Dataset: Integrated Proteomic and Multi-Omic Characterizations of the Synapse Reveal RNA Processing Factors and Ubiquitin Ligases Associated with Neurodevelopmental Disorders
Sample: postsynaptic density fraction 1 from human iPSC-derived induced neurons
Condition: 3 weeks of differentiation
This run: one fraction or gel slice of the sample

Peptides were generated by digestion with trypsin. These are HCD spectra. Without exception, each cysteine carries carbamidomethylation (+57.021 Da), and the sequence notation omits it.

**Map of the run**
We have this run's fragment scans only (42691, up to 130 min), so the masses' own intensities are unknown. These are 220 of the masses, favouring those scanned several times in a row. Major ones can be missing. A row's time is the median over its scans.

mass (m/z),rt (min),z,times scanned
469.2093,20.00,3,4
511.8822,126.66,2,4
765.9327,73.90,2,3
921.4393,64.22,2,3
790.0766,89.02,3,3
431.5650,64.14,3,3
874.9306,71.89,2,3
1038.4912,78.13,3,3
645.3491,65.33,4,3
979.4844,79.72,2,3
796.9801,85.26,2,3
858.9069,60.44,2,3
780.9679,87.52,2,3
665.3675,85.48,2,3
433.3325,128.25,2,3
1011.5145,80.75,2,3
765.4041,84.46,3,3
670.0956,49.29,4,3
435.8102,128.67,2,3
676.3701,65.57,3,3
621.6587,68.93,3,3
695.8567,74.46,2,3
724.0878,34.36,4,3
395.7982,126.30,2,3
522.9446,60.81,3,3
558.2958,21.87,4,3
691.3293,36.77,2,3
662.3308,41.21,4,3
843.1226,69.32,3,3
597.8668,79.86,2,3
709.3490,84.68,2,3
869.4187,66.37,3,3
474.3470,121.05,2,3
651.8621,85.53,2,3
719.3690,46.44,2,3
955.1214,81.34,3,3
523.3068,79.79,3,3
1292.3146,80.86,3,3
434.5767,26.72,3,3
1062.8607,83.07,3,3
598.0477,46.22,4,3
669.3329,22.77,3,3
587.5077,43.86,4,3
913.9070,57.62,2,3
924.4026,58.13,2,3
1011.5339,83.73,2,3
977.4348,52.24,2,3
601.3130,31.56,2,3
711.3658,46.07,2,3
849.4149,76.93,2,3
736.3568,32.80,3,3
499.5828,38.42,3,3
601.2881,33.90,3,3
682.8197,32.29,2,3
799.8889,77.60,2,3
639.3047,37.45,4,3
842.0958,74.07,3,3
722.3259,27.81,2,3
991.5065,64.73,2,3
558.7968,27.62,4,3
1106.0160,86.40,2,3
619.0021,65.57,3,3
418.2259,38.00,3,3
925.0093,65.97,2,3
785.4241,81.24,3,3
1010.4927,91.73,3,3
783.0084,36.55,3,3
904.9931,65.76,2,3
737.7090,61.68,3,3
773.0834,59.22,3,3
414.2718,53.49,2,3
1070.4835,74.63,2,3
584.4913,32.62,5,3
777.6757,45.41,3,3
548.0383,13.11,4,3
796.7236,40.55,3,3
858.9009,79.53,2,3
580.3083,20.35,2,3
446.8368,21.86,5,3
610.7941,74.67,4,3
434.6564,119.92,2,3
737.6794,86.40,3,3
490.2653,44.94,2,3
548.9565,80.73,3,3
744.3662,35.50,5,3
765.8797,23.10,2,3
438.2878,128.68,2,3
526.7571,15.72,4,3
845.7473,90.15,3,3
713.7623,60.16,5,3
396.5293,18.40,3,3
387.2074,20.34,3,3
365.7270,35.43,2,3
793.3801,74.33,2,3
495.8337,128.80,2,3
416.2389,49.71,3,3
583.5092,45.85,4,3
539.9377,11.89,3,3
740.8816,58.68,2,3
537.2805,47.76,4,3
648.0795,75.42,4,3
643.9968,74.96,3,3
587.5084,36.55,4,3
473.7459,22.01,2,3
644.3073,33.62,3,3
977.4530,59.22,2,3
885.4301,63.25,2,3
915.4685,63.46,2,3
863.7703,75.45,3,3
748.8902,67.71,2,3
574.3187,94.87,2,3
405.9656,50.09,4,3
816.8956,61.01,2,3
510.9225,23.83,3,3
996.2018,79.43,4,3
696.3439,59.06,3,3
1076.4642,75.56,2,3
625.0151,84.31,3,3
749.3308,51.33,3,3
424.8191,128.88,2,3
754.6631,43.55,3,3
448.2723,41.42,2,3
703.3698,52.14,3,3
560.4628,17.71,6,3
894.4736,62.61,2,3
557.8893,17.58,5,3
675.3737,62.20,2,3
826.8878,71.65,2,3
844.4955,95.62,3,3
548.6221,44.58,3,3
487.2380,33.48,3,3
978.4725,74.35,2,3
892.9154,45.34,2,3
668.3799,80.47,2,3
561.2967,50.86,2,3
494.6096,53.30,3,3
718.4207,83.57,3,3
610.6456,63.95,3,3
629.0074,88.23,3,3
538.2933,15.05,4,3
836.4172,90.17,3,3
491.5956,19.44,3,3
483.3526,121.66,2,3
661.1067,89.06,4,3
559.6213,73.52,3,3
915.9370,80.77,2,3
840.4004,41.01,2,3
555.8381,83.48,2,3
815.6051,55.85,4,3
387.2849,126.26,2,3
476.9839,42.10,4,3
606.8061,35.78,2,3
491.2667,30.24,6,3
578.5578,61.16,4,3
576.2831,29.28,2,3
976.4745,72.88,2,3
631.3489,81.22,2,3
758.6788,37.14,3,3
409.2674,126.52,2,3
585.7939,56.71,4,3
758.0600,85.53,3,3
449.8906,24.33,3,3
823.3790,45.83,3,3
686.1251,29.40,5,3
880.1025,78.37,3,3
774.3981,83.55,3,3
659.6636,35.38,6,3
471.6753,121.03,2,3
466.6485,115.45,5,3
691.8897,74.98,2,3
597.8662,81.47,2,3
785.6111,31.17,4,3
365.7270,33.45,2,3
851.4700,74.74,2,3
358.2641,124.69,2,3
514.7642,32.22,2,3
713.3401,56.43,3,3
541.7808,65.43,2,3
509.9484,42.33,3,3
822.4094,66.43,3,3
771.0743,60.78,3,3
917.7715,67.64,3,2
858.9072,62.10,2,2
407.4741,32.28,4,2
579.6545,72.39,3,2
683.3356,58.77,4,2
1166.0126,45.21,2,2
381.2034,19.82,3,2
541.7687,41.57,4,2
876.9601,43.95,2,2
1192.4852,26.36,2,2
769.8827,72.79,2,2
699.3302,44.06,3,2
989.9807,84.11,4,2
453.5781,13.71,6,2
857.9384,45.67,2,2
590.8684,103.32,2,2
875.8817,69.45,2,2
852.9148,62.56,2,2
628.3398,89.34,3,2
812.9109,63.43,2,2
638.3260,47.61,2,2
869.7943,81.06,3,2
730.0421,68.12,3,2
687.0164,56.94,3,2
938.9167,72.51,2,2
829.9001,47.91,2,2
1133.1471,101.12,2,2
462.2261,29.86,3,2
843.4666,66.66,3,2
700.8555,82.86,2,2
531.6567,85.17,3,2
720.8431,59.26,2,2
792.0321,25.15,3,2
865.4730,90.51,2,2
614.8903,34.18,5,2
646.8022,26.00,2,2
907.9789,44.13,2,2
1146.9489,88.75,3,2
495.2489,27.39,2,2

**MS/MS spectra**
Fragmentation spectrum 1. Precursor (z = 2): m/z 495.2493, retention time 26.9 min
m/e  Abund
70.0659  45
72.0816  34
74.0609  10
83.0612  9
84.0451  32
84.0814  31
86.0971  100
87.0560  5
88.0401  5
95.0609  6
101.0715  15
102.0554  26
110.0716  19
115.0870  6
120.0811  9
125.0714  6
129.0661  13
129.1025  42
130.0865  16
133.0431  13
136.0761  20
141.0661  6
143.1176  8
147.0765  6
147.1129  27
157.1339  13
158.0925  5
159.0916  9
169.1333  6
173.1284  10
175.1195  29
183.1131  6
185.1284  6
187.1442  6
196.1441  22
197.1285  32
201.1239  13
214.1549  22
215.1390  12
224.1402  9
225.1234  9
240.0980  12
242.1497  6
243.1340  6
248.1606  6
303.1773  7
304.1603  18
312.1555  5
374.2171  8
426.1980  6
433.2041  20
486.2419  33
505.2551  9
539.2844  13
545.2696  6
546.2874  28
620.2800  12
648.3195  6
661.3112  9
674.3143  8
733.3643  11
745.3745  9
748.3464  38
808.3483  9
Assigned peaks: immonium E-H2O 84.0451 | immonium L/I 86.0971 | immonium D 88.0401 | a1 101.0715 | immonium E 102.0554 | y1-NH3 158.0925 | y1 175.1195 | a2 214.1549 | b2-H2O 224.1402 | b2-NH3 225.1234 | b2 242.1497 | y2 304.1603 | b3-NH3 312.1555 | b4-H2O 426.1980 | y3 433.2041 | p-H2O 2+ 486.2419 | b5-H2O 539.2844 | y4 546.2874 | y5 661.3112 | y6 748.3464
Peptide call: QLSDIEER 0.99

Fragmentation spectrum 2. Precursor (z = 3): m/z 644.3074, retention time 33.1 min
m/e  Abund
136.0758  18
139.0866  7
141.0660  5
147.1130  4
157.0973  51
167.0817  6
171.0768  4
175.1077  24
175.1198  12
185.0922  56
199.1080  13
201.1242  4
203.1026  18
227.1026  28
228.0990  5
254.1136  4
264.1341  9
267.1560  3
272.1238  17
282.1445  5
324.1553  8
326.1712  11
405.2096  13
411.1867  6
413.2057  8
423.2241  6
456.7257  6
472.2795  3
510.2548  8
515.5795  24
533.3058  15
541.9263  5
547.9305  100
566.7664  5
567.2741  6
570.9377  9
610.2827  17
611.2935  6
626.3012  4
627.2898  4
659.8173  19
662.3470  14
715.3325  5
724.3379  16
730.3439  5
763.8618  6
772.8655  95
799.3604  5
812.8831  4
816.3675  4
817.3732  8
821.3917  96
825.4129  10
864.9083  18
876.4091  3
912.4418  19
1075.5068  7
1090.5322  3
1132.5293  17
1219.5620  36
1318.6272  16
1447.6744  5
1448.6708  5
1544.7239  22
Assigned peaks: immonium Y 136.0758 | a2 175.1077 | y1 175.1198 | b2-H2O 185.0922 | int PE-CO 199.1080 | b2 203.1026 | int PE 227.1026 | int SPP-H2O 264.1341 | y4 2+ 267.1560 | b3-H2O 272.1238 | int SPP 282.1445 | int PPE 324.1553 | int PEV 326.1712 | y3 405.2096 | int SPPE 411.1867 | y6 2+ 413.2057 | int PPEV 423.2241 | y7 2+ 456.7257 | int PPEVS 510.2548 | y4 533.3058 | y14 3+ 547.9305 | y9 2+ 566.7664 | int PPEVSG 567.2741 | y10 2+ 610.2827 | y11 2+ 659.8173 | y5 662.3470 | y12-H2O 2+ 715.3325 | y12 2+ 724.3379 | b14 2+ 763.8618 | y13 2+ 772.8655 | y14-NH3 2+ 812.8831 | y14 2+ 821.3917 | y6 825.4129 | y15 2+ 864.9083 | y7 912.4418 | y8 1075.5068 | y9 1132.5293 | y10 1219.5620 | y11 1318.6272 | y12 1447.6744 | y12 iso1 1448.6708 | y13 1544.7239
Peptide call: TTSPPEVSGYSYEKTER 0.99

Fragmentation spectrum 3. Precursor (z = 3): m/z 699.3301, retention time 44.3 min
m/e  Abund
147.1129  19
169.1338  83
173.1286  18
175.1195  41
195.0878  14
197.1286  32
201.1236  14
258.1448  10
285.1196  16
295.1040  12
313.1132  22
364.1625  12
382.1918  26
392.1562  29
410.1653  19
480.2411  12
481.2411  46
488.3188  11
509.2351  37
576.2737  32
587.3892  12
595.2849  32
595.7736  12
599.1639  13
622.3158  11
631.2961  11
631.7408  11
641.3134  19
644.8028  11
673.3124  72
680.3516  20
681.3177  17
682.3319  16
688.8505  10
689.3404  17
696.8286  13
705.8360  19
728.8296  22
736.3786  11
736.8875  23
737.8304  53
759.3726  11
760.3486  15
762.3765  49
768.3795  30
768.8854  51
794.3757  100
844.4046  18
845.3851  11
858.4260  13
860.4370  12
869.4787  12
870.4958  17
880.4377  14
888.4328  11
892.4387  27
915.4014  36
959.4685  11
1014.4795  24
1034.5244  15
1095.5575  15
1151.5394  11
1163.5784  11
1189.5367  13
Assigned peaks: y1 175.1195 | a4 285.1196 | b4-H2O 295.1040 | b4 313.1132 | b5-H2O 392.1562 | b5 410.1653 | y8 2+ 480.2411 | a6 481.2411 | b6 509.2351 | b7 622.3158 | y5 631.2961 | y12-CH4SO 2+ 641.3134 | y11 2+ 644.8028 | y12 2+ 673.3124 | y13-CH4SO 2+ 705.8360 | y13-H2O 2+ 728.8296 | y13 2+ 737.8304 | y6 760.3486 | y14-CH4SO 2+ 762.3765 | y14 2+ 794.3757 | y16-CH4SO 2+ 860.4370 | y7 888.4328 | y16 2+ 892.4387 | y8 959.4685 | y10 1189.5367
Peptide call: (pyro)-QGGSPVIEGVDDAKEM(ox)AHTR 0.99

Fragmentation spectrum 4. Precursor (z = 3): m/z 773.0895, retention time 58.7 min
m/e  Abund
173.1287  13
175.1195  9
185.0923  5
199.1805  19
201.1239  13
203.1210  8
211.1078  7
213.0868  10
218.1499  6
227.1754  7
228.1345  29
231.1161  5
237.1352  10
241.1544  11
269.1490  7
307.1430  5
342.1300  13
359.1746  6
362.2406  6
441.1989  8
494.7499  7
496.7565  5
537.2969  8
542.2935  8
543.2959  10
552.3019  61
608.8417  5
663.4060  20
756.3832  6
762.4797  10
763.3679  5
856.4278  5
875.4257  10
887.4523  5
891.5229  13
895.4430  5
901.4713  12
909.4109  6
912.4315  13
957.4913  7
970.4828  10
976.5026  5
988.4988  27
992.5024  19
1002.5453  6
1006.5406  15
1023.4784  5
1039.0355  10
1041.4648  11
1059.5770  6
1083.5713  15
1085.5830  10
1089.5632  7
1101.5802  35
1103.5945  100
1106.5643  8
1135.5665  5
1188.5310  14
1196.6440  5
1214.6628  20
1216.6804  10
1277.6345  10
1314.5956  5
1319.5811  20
Assigned peaks: a2 173.1287 | int PD-CO 185.0923 | int LL-CO 199.1805 | b2 201.1239 | int PD 213.0868 | int LL 227.1754 | int PDE 342.1300 | y3 362.2406 | int PDEV 441.1989 | b9 2+ 494.7499 | b10-H2O 2+ 542.2935 | y10-H2O 2+ 543.2959 | y10 2+ 552.3019 | y11 2+ 608.8417 | y6 663.4060 | y7 762.4797 | b8 887.4523 | y8 891.5229 | b9-H2O 970.4828 | b9 988.4988 | y9 1006.5406 | b10-H2O 1083.5713 | y10-H2O 1085.5830 | b10 1101.5802 | y10 1103.5945 | b11-H2O 1196.6440 | b11 1214.6628 | y11 1216.6804
Peptide call: LSLDNTKDTLLPDEVSTLSKK 0.99

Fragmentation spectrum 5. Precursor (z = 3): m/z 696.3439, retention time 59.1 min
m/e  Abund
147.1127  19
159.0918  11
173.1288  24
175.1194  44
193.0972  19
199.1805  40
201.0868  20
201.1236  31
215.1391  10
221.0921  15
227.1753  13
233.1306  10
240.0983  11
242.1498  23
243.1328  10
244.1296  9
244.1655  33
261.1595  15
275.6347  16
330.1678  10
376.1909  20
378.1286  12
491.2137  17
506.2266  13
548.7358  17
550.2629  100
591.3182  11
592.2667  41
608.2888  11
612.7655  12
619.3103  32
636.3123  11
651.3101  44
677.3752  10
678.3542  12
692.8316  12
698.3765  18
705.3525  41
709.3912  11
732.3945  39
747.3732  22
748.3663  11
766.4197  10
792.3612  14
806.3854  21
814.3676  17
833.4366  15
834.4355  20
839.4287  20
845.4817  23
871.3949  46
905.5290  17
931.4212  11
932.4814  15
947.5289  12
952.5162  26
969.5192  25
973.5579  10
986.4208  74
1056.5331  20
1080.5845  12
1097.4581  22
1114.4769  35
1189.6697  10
Assigned peaks: y1 175.1194 | a2 199.1805 | b2 227.1753 | y4 2+ 275.6347 | int DDF 378.1286 | int DDFL 491.2137 | int KDDF 506.2266 | y9-H2O 2+ 548.7358 | y4 550.2629 | y10-H2O 2+ 612.7655 | y5 651.3101 | b6 732.3945 | y6 814.3676 | b7 845.4817 | y7 871.3949 | y8 986.4208 | y9-NH3 1097.4581 | y9 1114.4769
Peptide call: LIKDDFLQQN(deam)GYTPYDR 0.99

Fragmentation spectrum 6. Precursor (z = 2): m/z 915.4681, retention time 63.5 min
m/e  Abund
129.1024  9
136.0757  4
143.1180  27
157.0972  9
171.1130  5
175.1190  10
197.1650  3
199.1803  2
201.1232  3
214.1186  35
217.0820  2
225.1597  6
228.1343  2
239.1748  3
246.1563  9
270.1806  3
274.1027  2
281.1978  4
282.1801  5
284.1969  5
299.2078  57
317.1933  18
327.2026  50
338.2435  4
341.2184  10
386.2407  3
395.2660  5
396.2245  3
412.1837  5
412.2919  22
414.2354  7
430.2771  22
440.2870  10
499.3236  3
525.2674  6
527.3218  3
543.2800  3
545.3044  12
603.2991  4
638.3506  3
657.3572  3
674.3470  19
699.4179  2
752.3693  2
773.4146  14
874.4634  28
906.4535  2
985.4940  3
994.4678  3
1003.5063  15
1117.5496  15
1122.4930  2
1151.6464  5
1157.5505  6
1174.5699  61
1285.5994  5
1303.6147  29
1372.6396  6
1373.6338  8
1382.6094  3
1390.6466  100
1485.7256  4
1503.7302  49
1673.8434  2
Assigned peaks: a2 129.1024 | int GI-CO 143.1180 | b2 157.0972 | int GI 171.1130 | y1 175.1190 | int IS 201.1232 | b3 214.1186 | int SE 217.0820 | y2 246.1563 | int VGI 270.1806 | int SEG 274.1027 | int GII 284.1969 | a4 299.2078 | y3 317.1933 | b4 327.2026 | a5 412.2919 | y4 430.2771 | b5 440.2870 | a6 499.3236 | b6 527.3218 | y5 545.3044 | b7-H2O 638.3506 | y6 674.3470 | y14 2+ 752.3693 | y7 773.4146 | y8 874.4634 | p-H2O 2+ 906.4535 | y9-H2O 985.4940 | y9 1003.5063 | y10 1117.5496 | y11-NH3 1157.5505 | y11 1174.5699 | y12-H2O 1285.5994 | y12 1303.6147 | y13-H2O 1372.6396 | y13-H2O iso1 1373.6338 | y13 1390.6466 | y14-H2O 1485.7256 | y14 1503.7302 | y16 1673.8434
Peptide call: GVGIISEGNETVEDIAAR 0.99

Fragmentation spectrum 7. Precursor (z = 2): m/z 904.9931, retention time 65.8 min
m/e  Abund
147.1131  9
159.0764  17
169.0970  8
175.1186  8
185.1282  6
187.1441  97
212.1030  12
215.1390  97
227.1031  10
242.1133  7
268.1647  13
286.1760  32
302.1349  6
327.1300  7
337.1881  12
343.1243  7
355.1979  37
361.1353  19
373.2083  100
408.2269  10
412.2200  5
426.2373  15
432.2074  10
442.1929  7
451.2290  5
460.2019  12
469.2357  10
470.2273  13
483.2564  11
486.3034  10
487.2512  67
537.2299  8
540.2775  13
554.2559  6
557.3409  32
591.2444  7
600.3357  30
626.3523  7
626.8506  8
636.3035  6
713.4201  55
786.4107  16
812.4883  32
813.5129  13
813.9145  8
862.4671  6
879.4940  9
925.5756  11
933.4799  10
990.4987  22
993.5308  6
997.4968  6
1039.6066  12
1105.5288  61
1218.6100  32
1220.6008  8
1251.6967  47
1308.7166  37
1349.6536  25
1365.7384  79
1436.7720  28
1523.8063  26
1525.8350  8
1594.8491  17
Assigned peaks: y1 147.1131 | int LA 185.1282 | a2 187.1441 | int NP 212.1030 | b2 215.1390 | int PE 227.1031 | b3-H2O 268.1647 | b3 286.1760 | int PDN 327.1300 | b4-H2O 355.1979 | b4 373.2083 | b5-H2O 426.2373 | y4-H2O 469.2357 | y4-NH3 470.2273 | b6-H2O 483.2564 | y4 487.2512 | b7-H2O 540.2775 | y5 600.3357 | y11 2+ 626.3523 | y11 2+ iso1 626.8506 | y6 713.4201 | y7 812.4883 | y8 925.5756 | b11 997.4968 | y9 1039.6066 | y11 1251.6967 | y12 1308.7166 | y13 1365.7384 | b15 1436.7720 | y15 1523.8063 | y16 1594.8491
Peptide call: TLASAGGPDNLVLLNPEK 0.99
Apparently also in the isolation window: ASSDVMLNGFGGDAPTLR (2+), giving b2 159.0764 | y1 175.1186 | b4 361.1353 | b5 460.2019 | y4 486.3034 | y5 557.3409 | b6 591.2444 | y8 786.4107 | y9 933.4799 | y10 990.4987

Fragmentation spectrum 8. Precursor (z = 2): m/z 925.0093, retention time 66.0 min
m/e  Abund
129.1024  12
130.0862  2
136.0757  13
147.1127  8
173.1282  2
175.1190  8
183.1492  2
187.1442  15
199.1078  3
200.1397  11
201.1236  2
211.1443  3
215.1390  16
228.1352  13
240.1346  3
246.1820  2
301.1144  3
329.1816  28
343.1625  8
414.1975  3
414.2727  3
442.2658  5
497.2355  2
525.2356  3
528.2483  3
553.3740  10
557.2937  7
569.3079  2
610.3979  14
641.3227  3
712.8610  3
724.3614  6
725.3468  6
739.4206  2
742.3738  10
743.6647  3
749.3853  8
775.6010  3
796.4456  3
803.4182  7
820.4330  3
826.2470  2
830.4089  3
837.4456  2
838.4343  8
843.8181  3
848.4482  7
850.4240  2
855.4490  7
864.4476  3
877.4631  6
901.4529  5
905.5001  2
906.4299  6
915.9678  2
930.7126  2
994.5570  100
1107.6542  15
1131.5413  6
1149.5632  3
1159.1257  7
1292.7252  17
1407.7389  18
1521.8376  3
Assigned peaks: y1-H2O 129.1024 | y1-NH3 130.0862 | y1 147.1127 | int IP-CO 183.1492 | a2 187.1442 | int PT 199.1078 | int LN-CO 200.1397 | int IP 211.1443 | b2 215.1390 | int LN 228.1352 | y2 246.1820 | int N(deam)GQ 301.1144 | b3 329.1816 | int NIN(deam) 343.1625 | int IN(deam)GQ 414.1975 | a4 414.2727 | b4 442.2658 | y5 553.3740 | b5 557.2937 | y6 610.3979 | b7-H2O 724.3614 | b7-NH3 725.3468 | y7 739.4206 | b7 742.3738 | y8 796.4456 | b8-H2O 837.4456 | b8-NH3 838.4343 | b8 855.4490 | y10 994.5570 | y11 1107.6542 | y13 1292.7252 | y14 1407.7389
Peptide call: TLNIN(deam)GQIPTGEGPPLVK 0.99

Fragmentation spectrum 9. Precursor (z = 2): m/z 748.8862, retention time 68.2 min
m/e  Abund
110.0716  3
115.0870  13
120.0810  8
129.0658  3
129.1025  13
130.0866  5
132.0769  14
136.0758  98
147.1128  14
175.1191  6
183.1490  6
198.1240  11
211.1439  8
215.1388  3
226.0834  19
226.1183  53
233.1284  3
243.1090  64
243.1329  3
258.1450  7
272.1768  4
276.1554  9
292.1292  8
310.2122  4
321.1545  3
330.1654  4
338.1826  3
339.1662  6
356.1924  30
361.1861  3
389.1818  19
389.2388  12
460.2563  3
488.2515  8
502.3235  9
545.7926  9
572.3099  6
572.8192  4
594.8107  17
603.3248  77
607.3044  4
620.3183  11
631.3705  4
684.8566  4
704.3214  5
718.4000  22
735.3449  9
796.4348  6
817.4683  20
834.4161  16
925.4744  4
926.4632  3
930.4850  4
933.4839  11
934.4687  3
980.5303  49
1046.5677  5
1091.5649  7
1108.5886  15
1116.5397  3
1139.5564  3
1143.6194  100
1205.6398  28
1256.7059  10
Assigned peaks: b2 129.0658 | y1-H2O 129.1025 | y1-NH3 130.0866 | immonium Y 136.0758 | y1 147.1128 | int PQ-CO 198.1240 | int EI-CO 215.1388 | int PQ 226.1183 | int EI 243.1329 | y2-H2O 258.1450 | y2 276.1554 | b3 292.1292 | int SEI 330.1654 | a4 361.1861 | b4 389.1818 | y3 389.2388 | int PQYV 488.2515 | y4 502.3235 | y9-H2O 2+ 545.7926 | y10-NH3 2+ 594.8107 | y10 2+ 603.3248 | y5 631.3705 | y11 2+ 684.8566 | int PQYVSE 704.3214 | y6 718.4000 | y7 817.4683 | y8 980.5303 | y9-NH3 1091.5649 | y9 1108.5886 | y10 1205.6398
Peptide call: AGYPQYVSEILEK 0.99

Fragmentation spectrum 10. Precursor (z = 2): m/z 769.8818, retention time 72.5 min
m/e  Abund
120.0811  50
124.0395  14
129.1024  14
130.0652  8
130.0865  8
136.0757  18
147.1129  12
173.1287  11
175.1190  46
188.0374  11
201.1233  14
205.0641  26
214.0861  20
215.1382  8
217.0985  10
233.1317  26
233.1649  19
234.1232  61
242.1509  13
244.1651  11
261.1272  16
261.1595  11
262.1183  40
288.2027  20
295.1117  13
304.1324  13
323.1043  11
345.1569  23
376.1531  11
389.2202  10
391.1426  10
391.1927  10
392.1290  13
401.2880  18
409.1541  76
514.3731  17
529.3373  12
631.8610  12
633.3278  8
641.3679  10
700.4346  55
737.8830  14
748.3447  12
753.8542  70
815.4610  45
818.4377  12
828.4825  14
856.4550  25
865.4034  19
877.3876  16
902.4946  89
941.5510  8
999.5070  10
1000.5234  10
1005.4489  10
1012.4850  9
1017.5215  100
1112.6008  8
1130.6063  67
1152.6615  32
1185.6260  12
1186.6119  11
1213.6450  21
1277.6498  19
Assigned peaks: immonium F 120.0811 | y1 175.1190 | int M(ox)L-CO 233.1317 | a2 234.1232 | int M(ox)L 261.1272 | b2 262.1183 | y2 288.2027 | int FM(ox) 295.1117 | b3-CH4SO 345.1569 | int M(ox)LD 376.1531 | b3-H2O 391.1426 | b3-NH3 392.1290 | y3 401.2880 | b3 409.1541 | y4 514.3731 | y6 700.4346 | p-CH4SO 2+ 737.8830 | y7 815.4610 | y8 902.4946 | y9-H2O 999.5070 | y9 1017.5215 | y10-H2O 1112.6008 | y10 1130.6063 | y11-CH4SO 1213.6450 | y11 1277.6498
Peptide call: NFM(ox)LDSN(deam)GELLIR 0.99

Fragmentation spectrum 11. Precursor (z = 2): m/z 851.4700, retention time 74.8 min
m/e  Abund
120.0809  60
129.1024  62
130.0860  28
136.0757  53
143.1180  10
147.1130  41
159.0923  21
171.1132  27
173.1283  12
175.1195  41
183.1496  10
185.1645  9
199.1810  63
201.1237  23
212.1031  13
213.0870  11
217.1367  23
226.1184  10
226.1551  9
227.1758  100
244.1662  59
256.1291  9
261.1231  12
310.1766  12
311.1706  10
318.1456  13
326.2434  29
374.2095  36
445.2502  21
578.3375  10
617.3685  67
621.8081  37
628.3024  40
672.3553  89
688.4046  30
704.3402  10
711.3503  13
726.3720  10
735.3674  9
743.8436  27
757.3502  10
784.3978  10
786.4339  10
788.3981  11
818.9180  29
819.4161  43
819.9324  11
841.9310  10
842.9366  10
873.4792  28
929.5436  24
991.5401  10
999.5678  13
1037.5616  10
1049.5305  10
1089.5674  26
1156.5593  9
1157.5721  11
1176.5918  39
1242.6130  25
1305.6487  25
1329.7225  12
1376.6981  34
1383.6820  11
Assigned peaks: y1-H2O 129.1024 | y1-NH3 130.0860 | immonium Y 136.0757 | y1 147.1130 | a2 199.1810 | y2-H2O 226.1551 | b2 227.1758 | y2 244.1662 | b3 326.2434 | int PYL 374.2095 | y5 617.3685 | y6 688.4046 | y9 929.5436 | y10 1089.5674 | y11 1176.5918 | y12 1305.6487 | y13 1376.6981
Peptide call: LLVAESCGALAPYLPK 0.99

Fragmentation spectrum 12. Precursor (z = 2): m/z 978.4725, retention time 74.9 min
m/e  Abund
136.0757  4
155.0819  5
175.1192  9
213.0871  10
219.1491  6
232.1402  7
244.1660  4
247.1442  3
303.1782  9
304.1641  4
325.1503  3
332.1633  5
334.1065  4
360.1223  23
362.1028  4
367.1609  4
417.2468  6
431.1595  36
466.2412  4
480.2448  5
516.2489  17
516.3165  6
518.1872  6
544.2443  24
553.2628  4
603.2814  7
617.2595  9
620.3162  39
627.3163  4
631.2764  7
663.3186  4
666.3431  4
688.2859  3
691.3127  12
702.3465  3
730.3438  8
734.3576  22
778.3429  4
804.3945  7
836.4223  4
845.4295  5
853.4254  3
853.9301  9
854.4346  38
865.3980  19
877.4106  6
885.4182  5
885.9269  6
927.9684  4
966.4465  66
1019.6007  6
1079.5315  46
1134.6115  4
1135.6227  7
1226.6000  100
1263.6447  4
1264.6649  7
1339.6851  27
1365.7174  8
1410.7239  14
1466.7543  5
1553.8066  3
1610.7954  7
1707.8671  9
Assigned peaks: immonium Y 136.0757 | int PG 155.0819 | y1 175.1192 | int PD 213.0871 | y2 232.1402 | y3 303.1782 | int M(ox)AI 332.1633 | int DM(ox)A 334.1065 | int PDM(ox) 360.1223 | int PDM(ox)A 431.1595 | y4 466.2412 | int PDM(ox)AI 544.2443 | b6-CH4SO 553.2628 | b6 617.2595 | y6 620.3162 | b7-CH4SO 666.3431 | int PDM(ox)AIF 691.3127 | a7 702.3465 | b7 730.3438 | y7 734.3576 | y16-CH4SO 2+ 853.4254 | y8 865.3980 | b8 877.4106 | y16 2+ 885.4182 | y16 2+ iso1 885.9269 | y9 966.4465 | y10 1079.5315 | y11 1226.6000 | y12 1339.6851 | y13 1410.7239
Peptide call: VSPDM(ox)AIFITMNPGYAGR 0.99

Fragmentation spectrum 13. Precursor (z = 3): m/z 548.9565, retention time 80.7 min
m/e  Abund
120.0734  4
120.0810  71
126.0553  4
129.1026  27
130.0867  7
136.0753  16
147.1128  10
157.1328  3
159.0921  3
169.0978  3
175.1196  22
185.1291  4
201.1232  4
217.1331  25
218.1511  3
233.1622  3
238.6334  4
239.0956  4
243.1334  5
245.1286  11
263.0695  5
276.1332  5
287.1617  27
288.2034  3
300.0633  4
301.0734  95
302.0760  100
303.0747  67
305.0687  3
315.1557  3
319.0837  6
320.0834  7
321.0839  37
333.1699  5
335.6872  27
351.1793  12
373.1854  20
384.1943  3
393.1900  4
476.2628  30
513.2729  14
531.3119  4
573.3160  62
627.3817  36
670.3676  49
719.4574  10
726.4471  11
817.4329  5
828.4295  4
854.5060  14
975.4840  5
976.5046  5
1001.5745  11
Assigned peaks: immonium F 120.0810 | immonium W 159.0921 | y1 175.1196 | y4 2+ 238.6334 | y5 2+ 287.1617 | y6 2+ 335.6872 | y4 476.2628 | y5 573.3160 | y6 670.3676 | y7 817.4329 | b7 828.4295 | b8 975.4840
Peptide call: VKWGDIEFPPPFGR 0.90

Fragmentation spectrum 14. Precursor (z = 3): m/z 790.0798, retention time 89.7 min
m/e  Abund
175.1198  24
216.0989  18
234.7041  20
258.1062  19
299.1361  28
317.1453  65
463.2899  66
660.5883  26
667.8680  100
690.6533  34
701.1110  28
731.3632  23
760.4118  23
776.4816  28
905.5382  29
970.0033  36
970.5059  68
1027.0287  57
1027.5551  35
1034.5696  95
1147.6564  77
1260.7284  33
Assigned peaks: int SQ 216.0989 | b3-H2O 299.1361 | b3 317.1453 | y4 463.2899 | y7 776.4816 | y8 905.5382 | y17 2+ 970.0033 | y17 2+ iso1 970.5059 | y9 1034.5696 | y10 1147.6564 | y11 1260.7284
Peptide call: TSQIGESFEEILEETVISTKK 0.90

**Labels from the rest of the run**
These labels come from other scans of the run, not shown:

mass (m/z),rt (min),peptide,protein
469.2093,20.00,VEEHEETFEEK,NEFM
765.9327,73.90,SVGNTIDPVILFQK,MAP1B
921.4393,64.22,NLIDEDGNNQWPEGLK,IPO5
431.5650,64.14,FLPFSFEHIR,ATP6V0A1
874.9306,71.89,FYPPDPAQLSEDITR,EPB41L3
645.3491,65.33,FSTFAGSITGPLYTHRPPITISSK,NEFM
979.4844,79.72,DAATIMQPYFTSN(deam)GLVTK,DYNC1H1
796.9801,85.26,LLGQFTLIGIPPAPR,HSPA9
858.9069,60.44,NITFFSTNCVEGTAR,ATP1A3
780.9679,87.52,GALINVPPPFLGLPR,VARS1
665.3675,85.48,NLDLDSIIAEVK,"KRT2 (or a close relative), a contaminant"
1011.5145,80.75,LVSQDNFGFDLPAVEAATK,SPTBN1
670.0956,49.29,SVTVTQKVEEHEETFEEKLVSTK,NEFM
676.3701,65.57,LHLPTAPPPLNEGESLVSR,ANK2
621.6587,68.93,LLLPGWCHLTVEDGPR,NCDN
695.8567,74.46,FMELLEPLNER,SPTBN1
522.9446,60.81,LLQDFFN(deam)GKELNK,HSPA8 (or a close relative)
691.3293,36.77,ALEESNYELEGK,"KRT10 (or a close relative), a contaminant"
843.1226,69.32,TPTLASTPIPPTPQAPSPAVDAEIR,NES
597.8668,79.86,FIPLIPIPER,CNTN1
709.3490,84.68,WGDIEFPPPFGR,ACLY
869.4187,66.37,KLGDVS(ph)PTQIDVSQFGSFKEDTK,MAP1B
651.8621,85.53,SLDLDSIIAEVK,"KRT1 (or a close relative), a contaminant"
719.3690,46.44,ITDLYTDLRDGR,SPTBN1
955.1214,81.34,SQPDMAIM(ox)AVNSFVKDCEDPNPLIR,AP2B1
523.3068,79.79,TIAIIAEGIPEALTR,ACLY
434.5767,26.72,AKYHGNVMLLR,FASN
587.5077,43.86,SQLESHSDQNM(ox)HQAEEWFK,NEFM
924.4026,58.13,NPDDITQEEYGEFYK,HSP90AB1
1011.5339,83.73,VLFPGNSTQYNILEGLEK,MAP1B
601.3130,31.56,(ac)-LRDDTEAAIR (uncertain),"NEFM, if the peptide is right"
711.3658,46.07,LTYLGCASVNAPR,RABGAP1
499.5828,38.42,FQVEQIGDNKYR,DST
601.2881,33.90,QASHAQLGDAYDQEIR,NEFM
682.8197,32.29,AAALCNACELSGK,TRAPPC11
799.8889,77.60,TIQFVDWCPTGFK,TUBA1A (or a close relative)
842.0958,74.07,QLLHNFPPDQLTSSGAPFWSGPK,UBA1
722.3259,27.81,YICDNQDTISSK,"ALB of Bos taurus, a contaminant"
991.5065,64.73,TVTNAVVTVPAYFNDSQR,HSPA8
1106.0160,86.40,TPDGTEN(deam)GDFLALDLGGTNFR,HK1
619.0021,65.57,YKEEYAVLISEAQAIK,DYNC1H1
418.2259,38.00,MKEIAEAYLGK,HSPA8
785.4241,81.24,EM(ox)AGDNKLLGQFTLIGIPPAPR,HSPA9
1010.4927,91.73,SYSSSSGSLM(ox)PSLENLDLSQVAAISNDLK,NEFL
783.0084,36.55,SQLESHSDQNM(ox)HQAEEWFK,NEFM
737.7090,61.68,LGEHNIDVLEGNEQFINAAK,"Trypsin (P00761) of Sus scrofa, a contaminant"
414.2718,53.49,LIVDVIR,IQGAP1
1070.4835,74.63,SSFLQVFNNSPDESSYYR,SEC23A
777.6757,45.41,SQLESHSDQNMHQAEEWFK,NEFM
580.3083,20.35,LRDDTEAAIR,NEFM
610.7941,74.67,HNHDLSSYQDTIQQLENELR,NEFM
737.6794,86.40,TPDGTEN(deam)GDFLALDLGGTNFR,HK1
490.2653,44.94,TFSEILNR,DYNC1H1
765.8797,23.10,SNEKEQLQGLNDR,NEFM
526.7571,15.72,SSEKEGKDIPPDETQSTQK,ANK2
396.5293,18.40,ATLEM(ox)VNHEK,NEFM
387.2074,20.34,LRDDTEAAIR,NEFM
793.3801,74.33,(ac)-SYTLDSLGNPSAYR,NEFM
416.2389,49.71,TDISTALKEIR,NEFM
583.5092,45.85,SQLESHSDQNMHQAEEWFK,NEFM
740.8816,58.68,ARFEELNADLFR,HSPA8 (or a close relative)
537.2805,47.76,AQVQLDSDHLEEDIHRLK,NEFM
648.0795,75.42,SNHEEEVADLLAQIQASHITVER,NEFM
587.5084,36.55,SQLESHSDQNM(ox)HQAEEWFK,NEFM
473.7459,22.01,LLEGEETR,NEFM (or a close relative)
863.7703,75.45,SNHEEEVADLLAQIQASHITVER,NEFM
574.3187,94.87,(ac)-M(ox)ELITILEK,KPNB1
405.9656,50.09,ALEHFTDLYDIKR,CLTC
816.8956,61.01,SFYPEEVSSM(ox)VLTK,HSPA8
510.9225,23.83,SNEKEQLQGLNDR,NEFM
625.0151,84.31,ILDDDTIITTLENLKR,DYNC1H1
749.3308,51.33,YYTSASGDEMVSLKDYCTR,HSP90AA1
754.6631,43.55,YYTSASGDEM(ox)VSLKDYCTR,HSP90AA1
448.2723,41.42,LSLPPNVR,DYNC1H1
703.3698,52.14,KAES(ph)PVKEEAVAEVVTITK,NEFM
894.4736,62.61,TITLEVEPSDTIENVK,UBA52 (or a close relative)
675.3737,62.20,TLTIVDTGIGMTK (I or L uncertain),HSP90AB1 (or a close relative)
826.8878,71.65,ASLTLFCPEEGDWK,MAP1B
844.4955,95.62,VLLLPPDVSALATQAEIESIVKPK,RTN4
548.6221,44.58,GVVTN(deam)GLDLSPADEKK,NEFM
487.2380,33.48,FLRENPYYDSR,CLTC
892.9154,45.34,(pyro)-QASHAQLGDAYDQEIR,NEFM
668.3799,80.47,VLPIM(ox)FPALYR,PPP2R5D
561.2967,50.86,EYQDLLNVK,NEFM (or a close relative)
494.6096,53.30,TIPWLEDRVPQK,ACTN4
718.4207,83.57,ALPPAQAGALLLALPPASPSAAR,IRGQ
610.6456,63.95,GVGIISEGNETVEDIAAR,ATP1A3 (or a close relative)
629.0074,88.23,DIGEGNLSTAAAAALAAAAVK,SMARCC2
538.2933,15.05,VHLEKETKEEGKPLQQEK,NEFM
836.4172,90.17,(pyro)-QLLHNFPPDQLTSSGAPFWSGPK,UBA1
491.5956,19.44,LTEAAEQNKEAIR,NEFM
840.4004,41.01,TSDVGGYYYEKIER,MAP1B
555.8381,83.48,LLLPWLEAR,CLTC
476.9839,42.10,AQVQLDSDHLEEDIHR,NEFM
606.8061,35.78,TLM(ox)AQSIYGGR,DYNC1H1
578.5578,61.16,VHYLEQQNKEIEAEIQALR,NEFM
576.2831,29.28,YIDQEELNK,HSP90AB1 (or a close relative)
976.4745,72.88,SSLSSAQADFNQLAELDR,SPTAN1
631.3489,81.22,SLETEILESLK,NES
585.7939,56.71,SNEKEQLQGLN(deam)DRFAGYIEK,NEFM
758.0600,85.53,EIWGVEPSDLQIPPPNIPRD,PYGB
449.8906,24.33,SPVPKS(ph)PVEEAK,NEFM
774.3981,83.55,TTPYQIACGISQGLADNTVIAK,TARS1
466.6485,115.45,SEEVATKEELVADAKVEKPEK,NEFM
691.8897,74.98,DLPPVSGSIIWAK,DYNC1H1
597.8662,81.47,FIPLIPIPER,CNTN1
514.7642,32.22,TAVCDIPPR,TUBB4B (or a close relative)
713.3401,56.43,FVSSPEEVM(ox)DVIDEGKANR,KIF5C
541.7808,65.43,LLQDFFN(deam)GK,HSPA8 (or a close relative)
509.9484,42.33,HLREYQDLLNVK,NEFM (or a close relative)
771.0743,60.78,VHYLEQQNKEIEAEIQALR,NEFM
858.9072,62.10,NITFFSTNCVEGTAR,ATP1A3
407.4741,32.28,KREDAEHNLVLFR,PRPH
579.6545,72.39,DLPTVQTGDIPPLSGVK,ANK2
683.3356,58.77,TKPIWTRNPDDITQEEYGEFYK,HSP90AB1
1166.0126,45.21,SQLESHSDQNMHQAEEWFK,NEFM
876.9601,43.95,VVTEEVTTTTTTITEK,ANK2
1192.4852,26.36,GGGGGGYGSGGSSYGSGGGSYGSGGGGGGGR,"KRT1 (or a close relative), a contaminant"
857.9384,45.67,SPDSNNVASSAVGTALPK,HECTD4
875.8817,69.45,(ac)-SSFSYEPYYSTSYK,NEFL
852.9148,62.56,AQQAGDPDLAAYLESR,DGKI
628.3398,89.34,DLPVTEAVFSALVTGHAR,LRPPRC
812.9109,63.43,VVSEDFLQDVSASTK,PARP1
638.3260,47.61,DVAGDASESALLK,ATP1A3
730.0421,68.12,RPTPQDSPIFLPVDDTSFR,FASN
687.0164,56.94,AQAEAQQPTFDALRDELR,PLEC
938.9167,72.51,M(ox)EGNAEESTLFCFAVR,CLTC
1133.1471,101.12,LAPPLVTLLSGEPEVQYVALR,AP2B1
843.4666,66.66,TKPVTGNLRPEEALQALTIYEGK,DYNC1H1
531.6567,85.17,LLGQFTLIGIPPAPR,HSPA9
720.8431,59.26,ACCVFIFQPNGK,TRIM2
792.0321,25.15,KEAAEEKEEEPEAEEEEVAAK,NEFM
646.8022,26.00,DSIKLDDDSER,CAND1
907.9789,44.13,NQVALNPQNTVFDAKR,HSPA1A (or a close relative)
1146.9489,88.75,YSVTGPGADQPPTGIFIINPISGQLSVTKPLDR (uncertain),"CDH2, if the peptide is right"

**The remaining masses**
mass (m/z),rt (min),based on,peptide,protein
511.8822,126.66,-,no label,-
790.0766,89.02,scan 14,TSQIGESFEEILEETVISTKK,INA
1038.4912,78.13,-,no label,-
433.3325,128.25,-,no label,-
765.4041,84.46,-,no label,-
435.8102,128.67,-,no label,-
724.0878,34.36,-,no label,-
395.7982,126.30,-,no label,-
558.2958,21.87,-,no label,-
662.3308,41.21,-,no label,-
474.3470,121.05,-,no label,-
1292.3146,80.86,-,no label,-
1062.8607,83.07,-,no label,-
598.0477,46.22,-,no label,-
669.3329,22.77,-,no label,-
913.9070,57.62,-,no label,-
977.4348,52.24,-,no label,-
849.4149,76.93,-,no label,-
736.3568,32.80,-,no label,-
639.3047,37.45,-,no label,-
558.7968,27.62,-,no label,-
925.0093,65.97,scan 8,TLNIN(deam)GQIPTGEGPPLVK,EPB41
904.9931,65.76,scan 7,TLASAGGPDNLVLLNPEK,ADD1
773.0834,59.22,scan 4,LSLDNTKDTLLPDEVSTLSKK,RTN4
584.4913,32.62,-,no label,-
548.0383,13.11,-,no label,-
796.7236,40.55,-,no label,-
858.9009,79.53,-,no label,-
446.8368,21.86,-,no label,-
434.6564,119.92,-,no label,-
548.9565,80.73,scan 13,VKWGDIEFPPPFGR,ACLY
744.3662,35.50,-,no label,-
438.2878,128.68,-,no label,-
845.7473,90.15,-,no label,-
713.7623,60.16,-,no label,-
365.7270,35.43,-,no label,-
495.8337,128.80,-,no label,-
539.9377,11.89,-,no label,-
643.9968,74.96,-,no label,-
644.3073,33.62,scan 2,TTSPPEVSGYSYEKTER,MAP1B
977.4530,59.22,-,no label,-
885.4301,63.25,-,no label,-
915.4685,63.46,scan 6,GVGIISEGNETVEDIAAR,ATP1A3 (or a close relative)
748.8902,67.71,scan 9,AGYPQYVSEILEK,LRPPRC
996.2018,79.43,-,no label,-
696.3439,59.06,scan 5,LIKDDFLQQN(deam)GYTPYDR,ATP6V1A
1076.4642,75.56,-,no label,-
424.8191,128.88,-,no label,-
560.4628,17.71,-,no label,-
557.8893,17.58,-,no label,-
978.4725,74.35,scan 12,VSPDM(ox)AIFITMNPGYAGR,DYNC1H1
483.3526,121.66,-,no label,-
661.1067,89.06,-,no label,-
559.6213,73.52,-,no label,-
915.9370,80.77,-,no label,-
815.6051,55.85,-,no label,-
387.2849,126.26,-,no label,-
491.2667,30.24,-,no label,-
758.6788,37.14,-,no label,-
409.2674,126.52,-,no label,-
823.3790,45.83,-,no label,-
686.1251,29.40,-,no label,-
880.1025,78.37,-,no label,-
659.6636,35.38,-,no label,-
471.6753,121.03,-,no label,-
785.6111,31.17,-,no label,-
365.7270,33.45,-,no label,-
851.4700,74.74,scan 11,LLVAESCGALAPYLPK,RELCH
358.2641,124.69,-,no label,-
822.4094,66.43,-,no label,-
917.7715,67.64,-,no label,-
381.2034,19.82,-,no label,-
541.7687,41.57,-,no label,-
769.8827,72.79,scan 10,NFM(ox)LDSN(deam)GELLIR,CNTN1
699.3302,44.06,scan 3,(pyro)-QGGSPVIEGVDDAKEM(ox)AHTR,MYO5A
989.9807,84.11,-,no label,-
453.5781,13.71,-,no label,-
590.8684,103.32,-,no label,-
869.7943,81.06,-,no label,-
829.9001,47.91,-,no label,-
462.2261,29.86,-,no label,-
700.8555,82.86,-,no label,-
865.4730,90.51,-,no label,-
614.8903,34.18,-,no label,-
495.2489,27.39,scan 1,QLSDIEER,NEFM

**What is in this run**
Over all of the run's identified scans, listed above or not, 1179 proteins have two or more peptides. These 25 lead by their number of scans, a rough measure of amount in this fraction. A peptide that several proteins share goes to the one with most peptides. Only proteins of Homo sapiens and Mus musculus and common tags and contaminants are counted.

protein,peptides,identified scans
"Neurofilament medium polypeptide (NEFM, P07197)",110,689
"Cytoplasmic dynein 1 heavy chain 1 (DYNC1H1, Q14204)",292,599
"Spectrin alpha chain, non-erythrocytic 1 (SPTAN1, Q13813)",193,381
"Spectrin beta chain, non-erythrocytic 1 (SPTBN1, Q01082)",179,379
"Clathrin heavy chain 1 (CLTC, Q00610)",116,319
"Microtubule-associated protein 1B (MAP1B, P46821)",119,313
"Ankyrin-2 (ANK2, Q01484)",159,266
"Myosin-10 (MYH10, P35580)",130,202
"Fatty acid synthase (FASN, P49327)",101,174
"Heat shock protein HSP 90-beta (HSP90AB1, P08238)",63,170
"Heat shock cognate 71 kDa protein (HSPA8, P11142)",46,155
"Nestin (NES, P48681)",83,145
"Kinesin heavy chain isoform 5C (KIF5C, O60282)",76,127
"Spectrin beta chain, non-erythrocytic 2 (SPTBN2, O15020)",90,126
"Myosin-9 (MYH9, P35579)",84,125
"DNA-dependent protein kinase catalytic subunit (PRKDC, P78527)",103,117
"Contactin-1 (CNTN1, Q12860)",48,113
"Unconventional myosin-Va (MYO5A, Q9Y4I1)",73,112
"Albumin (ALB, P02769, Bos taurus), a common contaminant",57,112
"Heat shock protein HSP 90-alpha (HSP90AA1, P07900)",42,109
"Sodium/potassium-transporting ATPase subunit alpha-3 (ATP1A3, P13637)",48,105
"Plectin (PLEC, Q15149)",98,104
"Hexokinase-1 (HK1, P19367)",52,92
"Transitional endoplasmic reticulum ATPase (VCP, P55072)",50,92
"Filamin-C (FLNC, Q14315)",72,91